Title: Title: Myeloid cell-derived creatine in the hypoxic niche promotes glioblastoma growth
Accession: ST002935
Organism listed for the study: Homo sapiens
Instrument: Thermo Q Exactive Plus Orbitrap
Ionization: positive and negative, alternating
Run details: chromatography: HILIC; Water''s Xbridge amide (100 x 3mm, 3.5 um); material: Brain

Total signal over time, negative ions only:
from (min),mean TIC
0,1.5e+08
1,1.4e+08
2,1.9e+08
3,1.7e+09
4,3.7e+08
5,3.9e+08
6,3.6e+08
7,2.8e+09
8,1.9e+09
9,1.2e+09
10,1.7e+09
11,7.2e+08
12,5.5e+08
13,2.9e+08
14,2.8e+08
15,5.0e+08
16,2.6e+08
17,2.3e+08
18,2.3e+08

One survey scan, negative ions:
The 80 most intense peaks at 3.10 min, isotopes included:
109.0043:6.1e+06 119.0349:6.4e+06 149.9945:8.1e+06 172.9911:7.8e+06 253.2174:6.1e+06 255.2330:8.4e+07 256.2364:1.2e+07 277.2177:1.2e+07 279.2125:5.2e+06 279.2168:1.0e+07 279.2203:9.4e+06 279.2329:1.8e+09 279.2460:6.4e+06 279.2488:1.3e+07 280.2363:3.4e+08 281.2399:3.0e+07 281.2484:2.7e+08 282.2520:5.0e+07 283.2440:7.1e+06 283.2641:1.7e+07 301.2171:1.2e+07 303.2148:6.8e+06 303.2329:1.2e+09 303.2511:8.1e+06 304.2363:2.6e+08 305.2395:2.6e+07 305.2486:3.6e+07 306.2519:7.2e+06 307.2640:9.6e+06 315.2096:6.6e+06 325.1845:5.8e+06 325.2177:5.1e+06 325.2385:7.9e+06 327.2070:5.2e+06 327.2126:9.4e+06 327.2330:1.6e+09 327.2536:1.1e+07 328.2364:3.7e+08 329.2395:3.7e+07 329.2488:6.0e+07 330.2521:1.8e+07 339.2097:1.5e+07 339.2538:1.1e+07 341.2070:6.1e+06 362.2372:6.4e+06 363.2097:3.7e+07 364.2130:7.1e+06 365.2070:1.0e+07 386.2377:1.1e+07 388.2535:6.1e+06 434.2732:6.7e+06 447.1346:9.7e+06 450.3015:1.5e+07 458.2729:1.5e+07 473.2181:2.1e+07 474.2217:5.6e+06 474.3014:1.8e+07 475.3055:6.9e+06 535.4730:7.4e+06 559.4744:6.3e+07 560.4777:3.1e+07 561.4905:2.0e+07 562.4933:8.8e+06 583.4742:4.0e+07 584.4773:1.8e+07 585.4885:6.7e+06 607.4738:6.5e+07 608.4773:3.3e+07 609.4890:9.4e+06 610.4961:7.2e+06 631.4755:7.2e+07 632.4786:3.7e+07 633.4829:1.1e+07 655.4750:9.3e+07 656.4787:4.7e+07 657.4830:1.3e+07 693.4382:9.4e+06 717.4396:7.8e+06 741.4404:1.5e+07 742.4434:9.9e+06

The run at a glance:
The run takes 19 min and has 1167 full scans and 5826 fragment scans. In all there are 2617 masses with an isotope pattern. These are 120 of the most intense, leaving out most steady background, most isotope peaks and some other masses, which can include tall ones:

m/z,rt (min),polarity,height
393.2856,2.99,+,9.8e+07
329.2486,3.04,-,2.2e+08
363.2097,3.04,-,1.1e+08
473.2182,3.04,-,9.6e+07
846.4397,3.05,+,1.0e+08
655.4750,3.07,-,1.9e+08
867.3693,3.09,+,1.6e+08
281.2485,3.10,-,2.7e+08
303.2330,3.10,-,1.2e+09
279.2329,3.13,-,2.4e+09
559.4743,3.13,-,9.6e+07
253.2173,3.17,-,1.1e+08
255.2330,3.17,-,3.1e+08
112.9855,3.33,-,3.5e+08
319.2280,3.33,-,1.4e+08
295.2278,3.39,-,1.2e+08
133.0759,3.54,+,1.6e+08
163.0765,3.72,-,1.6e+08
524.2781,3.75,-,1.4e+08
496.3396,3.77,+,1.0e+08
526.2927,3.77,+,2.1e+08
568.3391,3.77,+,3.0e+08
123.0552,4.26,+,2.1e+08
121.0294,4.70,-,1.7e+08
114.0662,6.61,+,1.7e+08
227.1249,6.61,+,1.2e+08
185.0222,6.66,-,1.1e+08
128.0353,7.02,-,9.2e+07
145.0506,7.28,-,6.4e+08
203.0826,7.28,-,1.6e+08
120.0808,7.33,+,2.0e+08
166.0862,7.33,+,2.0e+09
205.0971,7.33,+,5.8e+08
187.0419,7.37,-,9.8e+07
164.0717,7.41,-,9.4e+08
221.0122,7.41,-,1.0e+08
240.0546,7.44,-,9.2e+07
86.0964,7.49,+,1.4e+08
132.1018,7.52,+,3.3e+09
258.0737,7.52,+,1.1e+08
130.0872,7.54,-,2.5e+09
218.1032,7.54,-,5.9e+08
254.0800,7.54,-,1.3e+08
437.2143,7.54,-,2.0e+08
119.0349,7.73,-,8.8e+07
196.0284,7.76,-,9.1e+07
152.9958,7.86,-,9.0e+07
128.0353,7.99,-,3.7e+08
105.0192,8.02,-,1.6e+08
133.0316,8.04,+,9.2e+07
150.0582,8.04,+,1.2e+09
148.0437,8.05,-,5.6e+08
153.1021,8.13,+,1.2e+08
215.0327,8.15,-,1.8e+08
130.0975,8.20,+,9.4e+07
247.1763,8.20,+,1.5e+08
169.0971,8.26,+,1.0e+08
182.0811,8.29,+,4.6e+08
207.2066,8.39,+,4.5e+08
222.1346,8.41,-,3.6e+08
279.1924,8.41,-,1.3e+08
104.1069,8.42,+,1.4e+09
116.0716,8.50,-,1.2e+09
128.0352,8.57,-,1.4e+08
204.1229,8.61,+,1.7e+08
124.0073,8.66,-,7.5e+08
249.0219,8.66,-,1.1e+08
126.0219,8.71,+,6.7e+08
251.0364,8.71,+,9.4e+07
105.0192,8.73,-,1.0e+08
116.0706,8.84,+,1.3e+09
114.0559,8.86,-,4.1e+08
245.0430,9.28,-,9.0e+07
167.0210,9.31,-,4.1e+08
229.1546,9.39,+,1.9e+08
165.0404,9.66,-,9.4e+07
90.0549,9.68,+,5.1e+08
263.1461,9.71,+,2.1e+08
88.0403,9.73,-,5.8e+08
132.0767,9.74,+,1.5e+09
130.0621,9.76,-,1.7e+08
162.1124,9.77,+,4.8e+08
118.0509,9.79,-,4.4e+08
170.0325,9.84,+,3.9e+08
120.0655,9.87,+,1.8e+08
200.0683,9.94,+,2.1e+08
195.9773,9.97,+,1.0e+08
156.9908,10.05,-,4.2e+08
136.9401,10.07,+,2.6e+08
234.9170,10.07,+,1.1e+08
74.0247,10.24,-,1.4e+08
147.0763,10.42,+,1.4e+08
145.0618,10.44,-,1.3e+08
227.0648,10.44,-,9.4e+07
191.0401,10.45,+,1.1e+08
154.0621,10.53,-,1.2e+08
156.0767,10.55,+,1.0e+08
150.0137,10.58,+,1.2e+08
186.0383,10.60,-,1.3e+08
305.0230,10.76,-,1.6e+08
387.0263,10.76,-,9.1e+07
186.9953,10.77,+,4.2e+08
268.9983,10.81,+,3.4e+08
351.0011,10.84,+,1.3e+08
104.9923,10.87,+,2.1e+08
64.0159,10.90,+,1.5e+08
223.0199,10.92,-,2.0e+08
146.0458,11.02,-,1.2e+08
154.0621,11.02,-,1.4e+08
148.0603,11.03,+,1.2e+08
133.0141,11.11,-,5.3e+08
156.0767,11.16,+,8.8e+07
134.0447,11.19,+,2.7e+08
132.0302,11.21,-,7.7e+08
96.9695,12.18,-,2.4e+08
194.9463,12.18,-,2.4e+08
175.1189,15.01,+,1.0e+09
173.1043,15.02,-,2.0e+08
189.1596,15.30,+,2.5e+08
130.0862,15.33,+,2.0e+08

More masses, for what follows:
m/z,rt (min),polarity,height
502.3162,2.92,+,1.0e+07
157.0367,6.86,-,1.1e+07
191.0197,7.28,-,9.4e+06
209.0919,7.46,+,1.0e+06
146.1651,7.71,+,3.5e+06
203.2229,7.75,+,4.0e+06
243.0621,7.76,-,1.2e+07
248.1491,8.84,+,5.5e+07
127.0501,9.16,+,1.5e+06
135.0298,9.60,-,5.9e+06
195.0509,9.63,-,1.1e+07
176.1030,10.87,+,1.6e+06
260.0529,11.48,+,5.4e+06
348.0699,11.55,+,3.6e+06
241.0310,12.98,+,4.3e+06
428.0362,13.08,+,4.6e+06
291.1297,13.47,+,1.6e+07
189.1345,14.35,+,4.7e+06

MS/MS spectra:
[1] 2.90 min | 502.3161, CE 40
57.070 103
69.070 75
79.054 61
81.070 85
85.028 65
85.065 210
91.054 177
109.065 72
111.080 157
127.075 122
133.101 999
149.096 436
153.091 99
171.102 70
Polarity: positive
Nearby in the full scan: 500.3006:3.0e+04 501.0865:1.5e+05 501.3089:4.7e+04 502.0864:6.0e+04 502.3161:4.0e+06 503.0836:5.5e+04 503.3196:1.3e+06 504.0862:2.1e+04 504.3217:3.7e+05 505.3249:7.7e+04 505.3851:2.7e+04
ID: [M+NH4]+ of C29H40O6, probably CCCc1ccc(C2OC(C(O)CO)C3OC(c4ccc(CCC)cc4)OC(CCC)C3O2)cc1. Class: Benzene and substituted derivatives.
Ranked candidates for C29H40O6 [M+NH4]+:
CCCc1ccc(C2OC(C(O)CO)C3OC(c4ccc(CCC)cc4)OC(CCC)C3O2)cc1, p=80%
none of these, p=20%
Annotated peaks:
57.070: C4H9+
69.070: C5H9+
79.054: C6H7+
81.070: C6H9+
85.028: C4H5O2+
85.065: C5H9O+
91.054: C7H7+ benzyl/tropylium
109.065: C7H9O+
111.080: C7H11O+
127.075: C7H11O2+
133.101: C10H13+
149.096: C10H13O+
153.091: C9H13O2+
171.102: C9H15O3+

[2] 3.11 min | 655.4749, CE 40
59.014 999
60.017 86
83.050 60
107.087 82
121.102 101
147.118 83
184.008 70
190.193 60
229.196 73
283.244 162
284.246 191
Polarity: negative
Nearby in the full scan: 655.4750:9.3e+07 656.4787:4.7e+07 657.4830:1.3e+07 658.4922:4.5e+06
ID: A weak lead: FA 22:6, C22H32O2, [2M-H]-. Another ion of the same compound would help confirm this.
Annotated peaks:
59.014: C2H3O2-
83.050: C5H7O-
107.087: C8H11-
121.102: C9H13-
147.118: C11H15-
229.196: C17H25-
283.244: C21H31-

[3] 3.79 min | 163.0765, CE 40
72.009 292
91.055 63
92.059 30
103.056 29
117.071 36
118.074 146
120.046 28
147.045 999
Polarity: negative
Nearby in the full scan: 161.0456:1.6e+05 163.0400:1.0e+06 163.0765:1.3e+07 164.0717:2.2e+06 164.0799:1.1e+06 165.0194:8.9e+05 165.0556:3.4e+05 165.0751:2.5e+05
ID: Tentatively 4-Isopropylbenzoic acid, CC(C)c1ccc(C(=O)O)cc1 (C10H12O2, [M-H]-).
Ranked candidates for C10H12O2 [M-H]-:
4-Isopropylbenzoic acid, CC(C)c1ccc(C(=O)O)cc1, p=53%
gamma-Thujaplicin, CC(C)c1ccc(O)c(=O)cc1, p=7%
none of these, p=40%
Annotated peaks:
91.055: C7H7-
147.045: C9H7O2-

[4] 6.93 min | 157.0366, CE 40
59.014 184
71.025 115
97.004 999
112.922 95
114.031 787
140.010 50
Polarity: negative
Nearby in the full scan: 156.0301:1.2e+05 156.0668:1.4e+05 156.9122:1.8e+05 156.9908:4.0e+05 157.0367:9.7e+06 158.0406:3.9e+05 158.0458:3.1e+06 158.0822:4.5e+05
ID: [M-H]- of C4H6N4O3: Allantoin, NC(=O)NC1N=C(O)N=C1O. Class: Azoles.
Ranked candidates for C4H6N4O3 [M-H]-:
Allantoin, NC(=O)NC1N=C(O)N=C1O, p=95%
none of these, p=5%
Annotated peaks:
59.014: C2H3O2-
71.025: C2H3N2O-
97.004: C3HN2O2-
114.031: C3H4N3O2-
140.010: C4H2N3O3-

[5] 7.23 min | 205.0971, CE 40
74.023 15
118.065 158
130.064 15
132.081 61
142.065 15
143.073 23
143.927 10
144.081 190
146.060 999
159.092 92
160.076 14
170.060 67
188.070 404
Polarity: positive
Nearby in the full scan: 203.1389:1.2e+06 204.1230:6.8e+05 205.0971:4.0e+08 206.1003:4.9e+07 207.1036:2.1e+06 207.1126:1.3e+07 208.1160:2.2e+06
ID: Putatively Tryptophan (C11H12N2O2, [M+H]+): NC(Cc1c[nH]c2ccccc12)C(=O)O. Belongs to Indoles and derivatives.
Annotated peaks:
74.023: C2H4NO2+
118.065: C8H8N+ (piece *c1c[nH]c2ccccc12)
130.064: C9H8N+ indolylmethyl (quinolinium)
132.081: C9H10N+ (piece *Cc1c[nH]c2ccccc12)
142.065: C10H8N+
144.081: C10H10N+
146.060: C9H8NO+
159.092: C10H11N2+ tryptophan immonium
160.076: C10H10NO+
170.060: C11H8NO+
188.070: C11H10NO2+

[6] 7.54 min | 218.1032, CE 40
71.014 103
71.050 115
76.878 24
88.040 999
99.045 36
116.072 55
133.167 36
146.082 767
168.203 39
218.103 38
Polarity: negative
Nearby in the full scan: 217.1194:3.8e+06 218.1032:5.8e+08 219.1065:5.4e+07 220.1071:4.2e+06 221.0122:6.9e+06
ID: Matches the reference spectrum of pantothenic acid. Formula C9H17NO5, ion [M-H]-, structure CC(C)(CO)C(O)C(=O)NCCC(=O)O. Compound class: Organic oxygen compounds / Organooxygen compounds.
Annotated peaks:
71.014: C3H3O2-
71.050: C4H7O- (piece *C(C)(C)CO)
88.040: C3H6NO2-
99.045: C5H7O2-
116.072: C5H10NO2-
146.082: C6H12NO3- (piece *NC(=O)C(O)C(C)(C)CO)
218.103: C9H16NO5- (precursor)

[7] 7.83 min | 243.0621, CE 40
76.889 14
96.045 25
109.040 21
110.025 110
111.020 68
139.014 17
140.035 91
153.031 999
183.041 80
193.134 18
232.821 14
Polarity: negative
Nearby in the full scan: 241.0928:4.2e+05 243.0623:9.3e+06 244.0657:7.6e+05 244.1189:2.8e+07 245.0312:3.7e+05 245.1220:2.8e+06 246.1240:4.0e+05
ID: Pseudouridine, C9H12N2O6, [M-H]-, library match (level 2). SMILES OCC1OC(c2cnc(O)nc2O)C(O)C1O. (Nucleosides, nucleotides, and analogues / Nucleoside and nucleotide analogues).
Annotated peaks:
96.045: C5H6NO-
110.025: C5H4NO2-
111.020: C4H3N2O2- (piece *c1cnc(O)nc1O)
139.014: C5H3N2O3-
140.035: C6H6NO3-
153.031: C6H5N2O3-
183.041: C7H7N2O4-

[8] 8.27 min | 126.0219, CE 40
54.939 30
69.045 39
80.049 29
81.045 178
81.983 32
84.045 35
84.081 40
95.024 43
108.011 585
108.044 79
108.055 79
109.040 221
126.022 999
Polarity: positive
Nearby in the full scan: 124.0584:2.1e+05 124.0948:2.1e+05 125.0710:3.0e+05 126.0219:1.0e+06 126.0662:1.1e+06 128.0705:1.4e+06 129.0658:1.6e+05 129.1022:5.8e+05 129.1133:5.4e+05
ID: [M+H]+ of C2H7NO3S, probably Taurine, NCCS(=O)(=O)O. Class: Organic sulfonic acids and derivatives. A better scan would help confirm this. The spectrum may be mixed.
Ranked candidates for C2H7NO3S [M+H]+:
Taurine, NCCS(=O)(=O)O, p=88%
none of these, p=12%
Annotated peaks:
108.011: C2H6NO2S+
126.022: C2H8NO3S+ (precursor)

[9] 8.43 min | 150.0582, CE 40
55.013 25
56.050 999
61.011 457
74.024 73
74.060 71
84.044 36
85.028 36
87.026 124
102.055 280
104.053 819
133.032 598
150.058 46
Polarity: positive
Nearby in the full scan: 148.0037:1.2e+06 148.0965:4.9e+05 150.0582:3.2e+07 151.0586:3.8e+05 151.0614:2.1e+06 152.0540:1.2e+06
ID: Putatively Methionine (C5H11NO2S, [M+H]+): CSCCC(N)C(=O)O. Belongs to Carboxylic acids and derivatives.
Annotated peaks:
56.050: C3H6N+
61.011: C2H5S+
74.024: C2H4NO2+
74.060: C3H8NO+
84.044: C4H6NO+
85.028: C4H5O2+
87.026: C4H7S+
102.055: C4H8NO2+
104.053: C4H10NS+
133.032: C5H9O2S+
150.058: C5H12NO2S+ (precursor)

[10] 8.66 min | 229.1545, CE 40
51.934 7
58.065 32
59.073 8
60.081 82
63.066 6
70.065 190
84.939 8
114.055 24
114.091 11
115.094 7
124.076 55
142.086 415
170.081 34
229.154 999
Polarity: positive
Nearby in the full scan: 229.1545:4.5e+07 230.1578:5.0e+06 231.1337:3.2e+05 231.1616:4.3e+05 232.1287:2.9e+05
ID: [M]+ of C11H21N2O3, probably Tmap, CC(C(=O)N1CCCC1C(=O)[O-])[N+](C)(C)C. Class: Carboxylic acids and derivatives.
Ranked candidates for C11H20N2O3 [M]+:
Tmap, CC(C(=O)N1CCCC1C(=O)[O-])[N+](C)(C)C, p=71%
none of these, p=29%
Annotated peaks:
58.065: C3H8N+
60.081: C3H10N+ protonated trimethylamine
70.065: C4H8N+ pyrrolinium (proline/pyrrolidine immonium)
114.055: C5H8NO2+
124.076: C7H10NO+
142.086: C7H12NO2+
170.081: C8H12NO3+
229.154: C11H21N2O3+ (precursor)

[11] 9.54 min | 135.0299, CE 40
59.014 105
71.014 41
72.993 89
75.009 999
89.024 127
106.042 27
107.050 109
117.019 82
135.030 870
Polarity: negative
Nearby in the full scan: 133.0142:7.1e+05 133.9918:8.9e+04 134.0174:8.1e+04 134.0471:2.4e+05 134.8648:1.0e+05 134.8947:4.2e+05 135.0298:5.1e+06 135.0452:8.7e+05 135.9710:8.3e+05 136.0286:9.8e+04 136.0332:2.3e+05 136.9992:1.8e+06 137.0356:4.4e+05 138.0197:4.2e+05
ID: C4H8O5, seen as [M-H]-. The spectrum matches Threonic acid, O=C(O)C(O)C(O)CO (MSI level 2). Class: Organooxygen compounds.
Annotated peaks:
59.014: C2H3O2- acetate or sugar cross-ring ion
71.014: C3H3O2-
72.993: C2HO3-
75.009: C2H3O3-
89.024: C3H5O3-
117.019: C4H5O4-
135.030: C4H7O5- (precursor)

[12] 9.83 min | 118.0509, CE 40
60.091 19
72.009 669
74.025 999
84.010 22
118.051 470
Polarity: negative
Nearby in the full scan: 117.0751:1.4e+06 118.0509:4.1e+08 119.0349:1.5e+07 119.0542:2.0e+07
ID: [M-H]- of C4H9NO3: threonine, CC(O)C(N)C(=O)O. Class: Carboxylic acids and derivatives.
Ranked candidates for C4H9NO3 [M-H]-:
threonine, CC(O)C(N)C(=O)O, p=93%
none of these, p=7%
Annotated peaks:
72.009: C2H2NO2-
74.025: C2H4NO2- glycinate
118.051: C4H8NO3- (precursor)

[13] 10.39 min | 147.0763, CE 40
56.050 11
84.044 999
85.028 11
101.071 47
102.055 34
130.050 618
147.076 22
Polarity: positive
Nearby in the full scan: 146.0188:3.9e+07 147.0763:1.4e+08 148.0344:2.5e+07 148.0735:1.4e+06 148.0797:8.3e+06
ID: [M+H]+ of Glutamine (C5H10N2O3); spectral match. NC(=O)CCC(N)C(=O)O. Belongs to Organic acids and derivatives > Carboxylic acids and derivatives.
Annotated peaks:
56.050: C3H6N+
84.044: C4H6NO+
85.028: C4H5O2+
101.071: C4H9N2O+
102.055: C4H8NO2+
130.050: C5H8NO3+
147.076: C5H11N2O3+ (precursor)

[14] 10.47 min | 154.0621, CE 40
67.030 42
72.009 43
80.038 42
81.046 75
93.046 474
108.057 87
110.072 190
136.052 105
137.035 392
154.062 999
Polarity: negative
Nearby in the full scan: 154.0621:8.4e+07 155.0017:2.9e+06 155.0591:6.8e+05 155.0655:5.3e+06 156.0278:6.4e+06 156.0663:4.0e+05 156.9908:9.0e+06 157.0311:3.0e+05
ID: C6H9N3O2, seen as [M-H]-. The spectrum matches histidine, NC(Cc1cnc[nH]1)C(=O)O (MSI level 2). Class: Organic acids and derivatives / Carboxylic acids and derivatives.
Annotated peaks:
72.009: C2H2NO2-
81.046: C4H5N2- (piece *Cc1cnc[nH]1)
93.046: C5H5N2-
108.057: C5H6N3-
110.072: C5H8N3-
136.052: C6H6N3O-
137.035: C6H5N2O2-
154.062: C6H8N3O2- (precursor)

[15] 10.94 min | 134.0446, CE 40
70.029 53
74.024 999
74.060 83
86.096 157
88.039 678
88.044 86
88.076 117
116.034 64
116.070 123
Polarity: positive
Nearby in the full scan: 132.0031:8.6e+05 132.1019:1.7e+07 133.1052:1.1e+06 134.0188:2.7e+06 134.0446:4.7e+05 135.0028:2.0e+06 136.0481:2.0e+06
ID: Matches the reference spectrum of Aspartic acid. Formula C4H7NO4, ion [M+H]+, structure O=C(O)CC(N)C(=O)O. Class: Organic acids and derivatives / Carboxylic acids and derivatives.
Annotated peaks:
70.029: C3H4NO+
74.024: C2H4NO2+
88.039: C3H6NO2+
116.034: C4H6NO3+

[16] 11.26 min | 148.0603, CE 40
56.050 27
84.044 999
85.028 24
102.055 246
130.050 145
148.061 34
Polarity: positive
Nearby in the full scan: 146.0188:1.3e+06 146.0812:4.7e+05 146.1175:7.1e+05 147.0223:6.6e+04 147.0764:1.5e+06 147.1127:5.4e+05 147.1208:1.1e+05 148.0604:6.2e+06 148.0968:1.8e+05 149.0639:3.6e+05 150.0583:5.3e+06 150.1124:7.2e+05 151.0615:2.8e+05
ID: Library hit: glutamic acid; C5H9NO4; [M+H]+; NC(CCC(=O)O)C(=O)O. (Organic acids and derivatives / Carboxylic acids and derivatives).
Annotated peaks:
56.050: C3H6N+
84.044: C4H6NO+
85.028: C4H5O2+
102.055: C4H8NO2+
130.050: C5H8NO3+
148.061: C5H10NO4+ (precursor)

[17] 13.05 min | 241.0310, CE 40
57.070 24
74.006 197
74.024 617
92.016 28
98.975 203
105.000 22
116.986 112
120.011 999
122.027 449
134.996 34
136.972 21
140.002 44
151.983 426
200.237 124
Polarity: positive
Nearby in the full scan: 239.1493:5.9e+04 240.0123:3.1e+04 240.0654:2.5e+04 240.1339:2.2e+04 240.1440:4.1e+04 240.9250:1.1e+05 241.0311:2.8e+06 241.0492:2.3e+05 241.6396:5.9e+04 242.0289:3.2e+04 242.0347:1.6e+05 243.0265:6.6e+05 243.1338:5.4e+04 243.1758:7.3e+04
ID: [M+H]+ of Cystine (C6H12N2O4S2); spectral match. NC(CSSCC(N)C(=O)O)C(=O)O. Compound class: Carboxylic acids and derivatives.
Annotated peaks:
74.006: C2H4NS+
74.024: C2H4NO2+
92.016: C2H6NOS+
105.000: C3H5O2S+
120.011: C3H6NO2S+
122.027: C3H8NO2S+
136.972: C3H5O2S2+
151.983: C3H6NO2S2+

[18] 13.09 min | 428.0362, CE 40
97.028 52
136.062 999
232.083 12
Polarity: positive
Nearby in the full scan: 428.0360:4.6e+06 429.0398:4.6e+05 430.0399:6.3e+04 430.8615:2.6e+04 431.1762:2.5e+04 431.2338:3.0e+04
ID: Likely Adenosine 5'-diphosphate, Nc1ncnc2c1ncn2C1OC(COP(=O)(O)OP(=O)(O)O)C(O)C1O or a close isomer (C10H15N5O10P2, [M+H]+). Class: Purine nucleotides.
Ranked candidates for C10H15N5O10P2 [M+H]+:
Adenosine 5'-diphosphate, Nc1ncnc2c1ncn2C1OC(COP(=O)(O)OP(=O)(O)O)C(O)C1O, p=46%
Adenosine 3',5'-diphosphate, Nc1ncnc2c1ncn2C1OC(COP(=O)(O)O)C(OP(=O)(O)O)C1O, p=6%
none of these, p=48%
Annotated peaks:
97.028: C5H5O2+
136.062: C5H6N5+

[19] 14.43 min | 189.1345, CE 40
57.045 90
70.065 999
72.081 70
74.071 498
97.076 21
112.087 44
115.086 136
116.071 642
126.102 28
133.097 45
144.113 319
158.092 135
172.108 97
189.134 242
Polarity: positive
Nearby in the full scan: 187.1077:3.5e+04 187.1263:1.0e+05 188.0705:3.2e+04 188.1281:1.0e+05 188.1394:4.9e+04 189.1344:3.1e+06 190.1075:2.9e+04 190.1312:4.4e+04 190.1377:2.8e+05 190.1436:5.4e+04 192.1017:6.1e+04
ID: [M+H]+, C7H16N4O2, CN=C(N)NCCCC(N)C(=O)O, Targinine [level 2]. Belongs to Organic acids and derivatives > Carboxylic acids and derivatives.
Annotated peaks:
57.045: C2H5N2+
70.065: C4H8N+
72.081: C4H10N+
112.087: C5H10N3+
115.086: C5H11N2O+
116.071: C5H10NO2+ (piece *CCCC(N)C(=O)O)
126.102: C6H12N3+
133.097: C5H13N2O2+ (piece *NCCCC(N)C(=O)O)
144.113: C6H14N3O+
158.092: C6H12N3O2+
172.108: C7H14N3O2+
189.134: C7H17N4O2+ (precursor)

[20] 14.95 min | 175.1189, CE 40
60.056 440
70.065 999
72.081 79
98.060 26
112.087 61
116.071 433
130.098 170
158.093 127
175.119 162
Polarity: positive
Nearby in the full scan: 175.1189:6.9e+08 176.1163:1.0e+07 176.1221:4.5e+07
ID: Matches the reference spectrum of Arginine. Formula C6H14N4O2, ion [M+H]+, structure N=C(N)NCCCC(N)C(=O)O. Class: Organic acids and derivatives / Carboxylic acids and derivatives.
Annotated peaks:
70.065: C4H8N+
72.081: C4H10N+
98.060: C5H8NO+
112.087: C5H10N3+
116.071: C5H10NO2+ (piece *CCCC(N)C(=O)O)
130.098: C5H12N3O+
158.093: C6H12N3O2+
175.119: C6H15N4O2+ (precursor)

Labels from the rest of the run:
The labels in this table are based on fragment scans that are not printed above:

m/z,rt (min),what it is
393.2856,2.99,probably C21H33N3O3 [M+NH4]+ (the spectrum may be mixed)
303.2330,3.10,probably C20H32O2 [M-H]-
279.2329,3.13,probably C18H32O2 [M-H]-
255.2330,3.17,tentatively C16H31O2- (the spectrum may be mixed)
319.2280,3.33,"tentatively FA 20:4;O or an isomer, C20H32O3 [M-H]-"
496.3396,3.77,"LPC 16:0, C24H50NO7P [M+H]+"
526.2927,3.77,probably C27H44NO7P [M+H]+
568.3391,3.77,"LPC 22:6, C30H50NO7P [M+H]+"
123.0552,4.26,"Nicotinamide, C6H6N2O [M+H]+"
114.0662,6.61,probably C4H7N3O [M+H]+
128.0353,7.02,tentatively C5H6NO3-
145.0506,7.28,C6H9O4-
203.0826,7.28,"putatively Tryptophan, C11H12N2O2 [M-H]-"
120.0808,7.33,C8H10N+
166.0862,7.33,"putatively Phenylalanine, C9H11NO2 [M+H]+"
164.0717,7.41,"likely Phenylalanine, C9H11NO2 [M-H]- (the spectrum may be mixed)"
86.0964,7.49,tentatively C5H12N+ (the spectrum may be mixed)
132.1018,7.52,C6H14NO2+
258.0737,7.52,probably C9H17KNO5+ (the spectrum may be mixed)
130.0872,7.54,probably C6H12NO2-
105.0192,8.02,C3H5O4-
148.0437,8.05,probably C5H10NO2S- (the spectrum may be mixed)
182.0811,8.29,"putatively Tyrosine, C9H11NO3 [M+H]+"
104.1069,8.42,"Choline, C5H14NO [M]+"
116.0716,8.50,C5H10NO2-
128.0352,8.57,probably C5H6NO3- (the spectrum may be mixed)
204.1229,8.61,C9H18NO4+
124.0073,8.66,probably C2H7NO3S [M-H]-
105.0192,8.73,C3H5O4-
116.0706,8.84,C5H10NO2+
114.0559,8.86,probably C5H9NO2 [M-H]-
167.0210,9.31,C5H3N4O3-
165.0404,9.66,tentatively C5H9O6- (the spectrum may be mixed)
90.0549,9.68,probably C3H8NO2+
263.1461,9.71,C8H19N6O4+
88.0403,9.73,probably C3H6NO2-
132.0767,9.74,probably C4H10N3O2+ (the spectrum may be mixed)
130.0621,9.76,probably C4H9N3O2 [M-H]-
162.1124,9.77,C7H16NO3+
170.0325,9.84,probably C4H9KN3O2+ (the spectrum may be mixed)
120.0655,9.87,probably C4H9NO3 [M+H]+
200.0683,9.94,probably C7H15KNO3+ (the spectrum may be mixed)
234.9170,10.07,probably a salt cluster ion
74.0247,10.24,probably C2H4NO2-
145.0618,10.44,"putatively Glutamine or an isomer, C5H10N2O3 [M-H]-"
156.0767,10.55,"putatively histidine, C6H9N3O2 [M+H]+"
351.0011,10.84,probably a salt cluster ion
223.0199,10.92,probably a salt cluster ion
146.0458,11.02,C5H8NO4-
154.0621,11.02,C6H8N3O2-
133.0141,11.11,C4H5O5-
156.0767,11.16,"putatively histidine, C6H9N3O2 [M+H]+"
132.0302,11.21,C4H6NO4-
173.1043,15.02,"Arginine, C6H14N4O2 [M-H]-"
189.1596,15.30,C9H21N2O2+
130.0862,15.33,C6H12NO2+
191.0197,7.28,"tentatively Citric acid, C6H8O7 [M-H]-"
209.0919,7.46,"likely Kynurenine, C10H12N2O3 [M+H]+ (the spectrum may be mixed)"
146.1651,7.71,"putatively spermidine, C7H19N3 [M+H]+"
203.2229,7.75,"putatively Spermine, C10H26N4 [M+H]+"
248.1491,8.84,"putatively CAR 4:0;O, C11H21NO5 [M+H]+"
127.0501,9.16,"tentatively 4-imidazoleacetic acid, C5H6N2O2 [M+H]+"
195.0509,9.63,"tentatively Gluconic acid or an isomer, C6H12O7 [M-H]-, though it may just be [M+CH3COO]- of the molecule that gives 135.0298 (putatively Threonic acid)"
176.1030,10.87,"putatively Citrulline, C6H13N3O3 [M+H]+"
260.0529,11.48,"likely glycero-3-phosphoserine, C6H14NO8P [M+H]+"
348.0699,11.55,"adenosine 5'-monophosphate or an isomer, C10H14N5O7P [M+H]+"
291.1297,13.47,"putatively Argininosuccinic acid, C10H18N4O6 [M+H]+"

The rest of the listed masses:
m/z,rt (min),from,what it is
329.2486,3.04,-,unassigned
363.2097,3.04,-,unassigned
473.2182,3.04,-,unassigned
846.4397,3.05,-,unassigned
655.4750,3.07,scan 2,"tentatively FA 22:6, C22H32O2 [2M-H]-"
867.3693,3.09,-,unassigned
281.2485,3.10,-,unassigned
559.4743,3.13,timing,probably [2M-H]- of the molecule that gives 279.2329 (C18H32O2)
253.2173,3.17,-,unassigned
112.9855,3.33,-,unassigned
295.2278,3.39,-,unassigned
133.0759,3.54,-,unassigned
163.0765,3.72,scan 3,"tentatively 4-Isopropylbenzoic acid, C10H12O2 [M-H]-"
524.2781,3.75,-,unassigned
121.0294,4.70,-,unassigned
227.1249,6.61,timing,probably [2M+H]+ of the molecule that gives 114.0662 (C4H7N3O)
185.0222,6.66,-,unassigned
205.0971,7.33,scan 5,"putatively Tryptophan, C11H12N2O2 [M+H]+"
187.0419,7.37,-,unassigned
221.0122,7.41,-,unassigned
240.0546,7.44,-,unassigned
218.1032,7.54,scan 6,"putatively pantothenic acid, C9H17NO5 [M-H]-"
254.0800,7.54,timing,probably [M+Cl]- of the molecule that gives 218.1032 (putatively pantothenic acid)
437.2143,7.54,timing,probably [2M-H]- of the molecule that gives 218.1032 (putatively pantothenic acid)
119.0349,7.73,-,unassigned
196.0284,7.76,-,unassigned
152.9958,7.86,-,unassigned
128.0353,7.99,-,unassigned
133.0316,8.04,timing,probably [M+H-NH3]+ of the molecule that gives 150.0582 (putatively Methionine)
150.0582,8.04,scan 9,"putatively Methionine, C5H11NO2S [M+H]+"
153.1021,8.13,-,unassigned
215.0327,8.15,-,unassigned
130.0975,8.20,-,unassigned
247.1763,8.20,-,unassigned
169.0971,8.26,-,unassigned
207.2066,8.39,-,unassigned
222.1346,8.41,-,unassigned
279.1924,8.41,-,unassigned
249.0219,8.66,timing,probably [2M-H]- of the molecule that gives 124.0073 (C2H7NO3S)
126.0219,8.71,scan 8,"likely Taurine, C2H7NO3S [M+H]+ (the spectrum may be mixed)"
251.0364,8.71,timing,probably [2M+H]+ of the molecule that gives 126.0219 (likely Taurine)
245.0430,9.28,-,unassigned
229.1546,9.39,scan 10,"likely Tmap, C11H21N2O3 [M]+"
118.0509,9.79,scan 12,"threonine, C4H9NO3 [M-H]-"
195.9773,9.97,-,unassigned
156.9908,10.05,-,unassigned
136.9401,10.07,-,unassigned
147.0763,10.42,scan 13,"putatively Glutamine, C5H10N2O3 [M+H]+"
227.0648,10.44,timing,probably [M-H+CH3COONa]- of the molecule that gives 145.0618 (putatively Glutamine or an isomer)
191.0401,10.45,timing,probably [M+2Na-H]+ of the molecule that gives 147.0763 (putatively Glutamine)
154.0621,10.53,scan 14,"putatively histidine, C6H9N3O2 [M-H]-"
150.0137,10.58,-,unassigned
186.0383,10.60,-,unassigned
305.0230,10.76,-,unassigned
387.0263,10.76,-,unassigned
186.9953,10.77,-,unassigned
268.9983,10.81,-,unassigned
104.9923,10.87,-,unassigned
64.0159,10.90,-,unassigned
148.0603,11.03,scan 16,"putatively glutamic acid, C5H9NO4 [M+H]+"
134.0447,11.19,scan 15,"putatively Aspartic acid, C4H7NO4 [M+H]+"
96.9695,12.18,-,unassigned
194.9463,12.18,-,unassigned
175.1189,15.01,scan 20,"putatively Arginine, C6H14N4O2 [M+H]+"
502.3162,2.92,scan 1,"likely CCCc1ccc(C2OC(C(O)CO)C3OC(c4ccc(CCC)cc4)OC(CCC)C3O2)cc1, C29H40O6 [M+NH4]+"
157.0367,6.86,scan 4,"Allantoin, C4H6N4O3 [M-H]-"
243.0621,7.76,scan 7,"putatively Pseudouridine, C9H12N2O6 [M-H]-"
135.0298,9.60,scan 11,"putatively Threonic acid, C4H8O5 [M-H]-"
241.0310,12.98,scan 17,"putatively Cystine, C6H12N2O4S2 [M+H]+"
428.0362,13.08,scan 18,"likely Adenosine 5'-diphosphate or an isomer, C10H15N5O10P2 [M+H]+"
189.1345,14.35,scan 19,"putatively Targinine, C7H16N4O2 [M+H]+"

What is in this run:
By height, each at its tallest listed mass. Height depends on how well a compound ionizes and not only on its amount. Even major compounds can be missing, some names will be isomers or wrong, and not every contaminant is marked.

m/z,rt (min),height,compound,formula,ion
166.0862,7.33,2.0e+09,putatively Phenylalanine,C9H11NO2,[M+H]+
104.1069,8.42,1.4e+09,Choline,C5H14NO,[M]+
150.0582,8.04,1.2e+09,putatively Methionine,C5H11NO2S,[M+H]+
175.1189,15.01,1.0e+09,putatively Arginine,C6H14N4O2,[M+H]+
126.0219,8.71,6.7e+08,likely Taurine (the spectrum may be mixed),C2H7NO3S,[M+H]+
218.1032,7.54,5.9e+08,putatively pantothenic acid,C9H17NO5,[M-H]-
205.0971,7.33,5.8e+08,putatively Tryptophan,C11H12N2O2,[M+H]+
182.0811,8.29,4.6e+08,putatively Tyrosine,C9H11NO3,[M+H]+
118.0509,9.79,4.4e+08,threonine,C4H9NO3,[M-H]-
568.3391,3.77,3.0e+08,LPC 22:6,C30H50NO7P,[M+H]+
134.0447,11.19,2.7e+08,putatively Aspartic acid,C4H7NO4,[M+H]+
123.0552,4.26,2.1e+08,Nicotinamide,C6H6N2O,[M+H]+
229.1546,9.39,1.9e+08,likely Tmap,C11H21N2O3,[M]+
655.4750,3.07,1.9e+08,tentatively FA 22:6,C22H32O2,[2M-H]-
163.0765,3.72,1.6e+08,tentatively 4-Isopropylbenzoic acid,C10H12O2,[M-H]-
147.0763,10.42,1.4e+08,putatively Glutamine,C5H10N2O3,[M+H]+
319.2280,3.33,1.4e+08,tentatively FA 20:4;O or an isomer,C20H32O3,[M-H]-
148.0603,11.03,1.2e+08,putatively glutamic acid,C5H9NO4,[M+H]+
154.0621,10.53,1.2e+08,putatively histidine,C6H9N3O2,[M-H]-
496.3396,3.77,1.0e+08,LPC 16:0,C24H50NO7P,[M+H]+
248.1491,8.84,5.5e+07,putatively CAR 4:0;O,C11H21NO5,[M+H]+
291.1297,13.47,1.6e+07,putatively Argininosuccinic acid,C10H18N4O6,[M+H]+
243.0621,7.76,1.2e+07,putatively Pseudouridine,C9H12N2O6,[M-H]-
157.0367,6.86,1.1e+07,Allantoin,C4H6N4O3,[M-H]-
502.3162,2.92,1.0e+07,likely CCCc1ccc(C2OC(C(O)CO)C3OC(c4ccc(CCC)cc4)OC(CCC)C3O2)cc1,C29H40O6,[M+NH4]+
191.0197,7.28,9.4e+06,tentatively Citric acid,C6H8O7,[M-H]-
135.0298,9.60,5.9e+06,putatively Threonic acid,C4H8O5,[M-H]-
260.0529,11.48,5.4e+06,likely glycero-3-phosphoserine,C6H14NO8P,[M+H]+
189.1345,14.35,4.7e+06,putatively Targinine,C7H16N4O2,[M+H]+
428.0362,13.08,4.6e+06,likely Adenosine 5'-diphosphate or an isomer,C10H15N5O10P2,[M+H]+
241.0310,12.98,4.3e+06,putatively Cystine,C6H12N2O4S2,[M+H]+
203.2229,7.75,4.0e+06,putatively Spermine,C10H26N4,[M+H]+
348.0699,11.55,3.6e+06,adenosine 5'-monophosphate or an isomer,C10H14N5O7P,[M+H]+
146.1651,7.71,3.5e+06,putatively spermidine,C7H19N3,[M+H]+
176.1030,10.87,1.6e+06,putatively Citrulline,C6H13N3O3,[M+H]+
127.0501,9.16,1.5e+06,tentatively 4-imidazoleacetic acid,C5H6N2O2,[M+H]+
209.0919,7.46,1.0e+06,likely Kynurenine (the spectrum may be mixed),C10H12N2O3,[M+H]+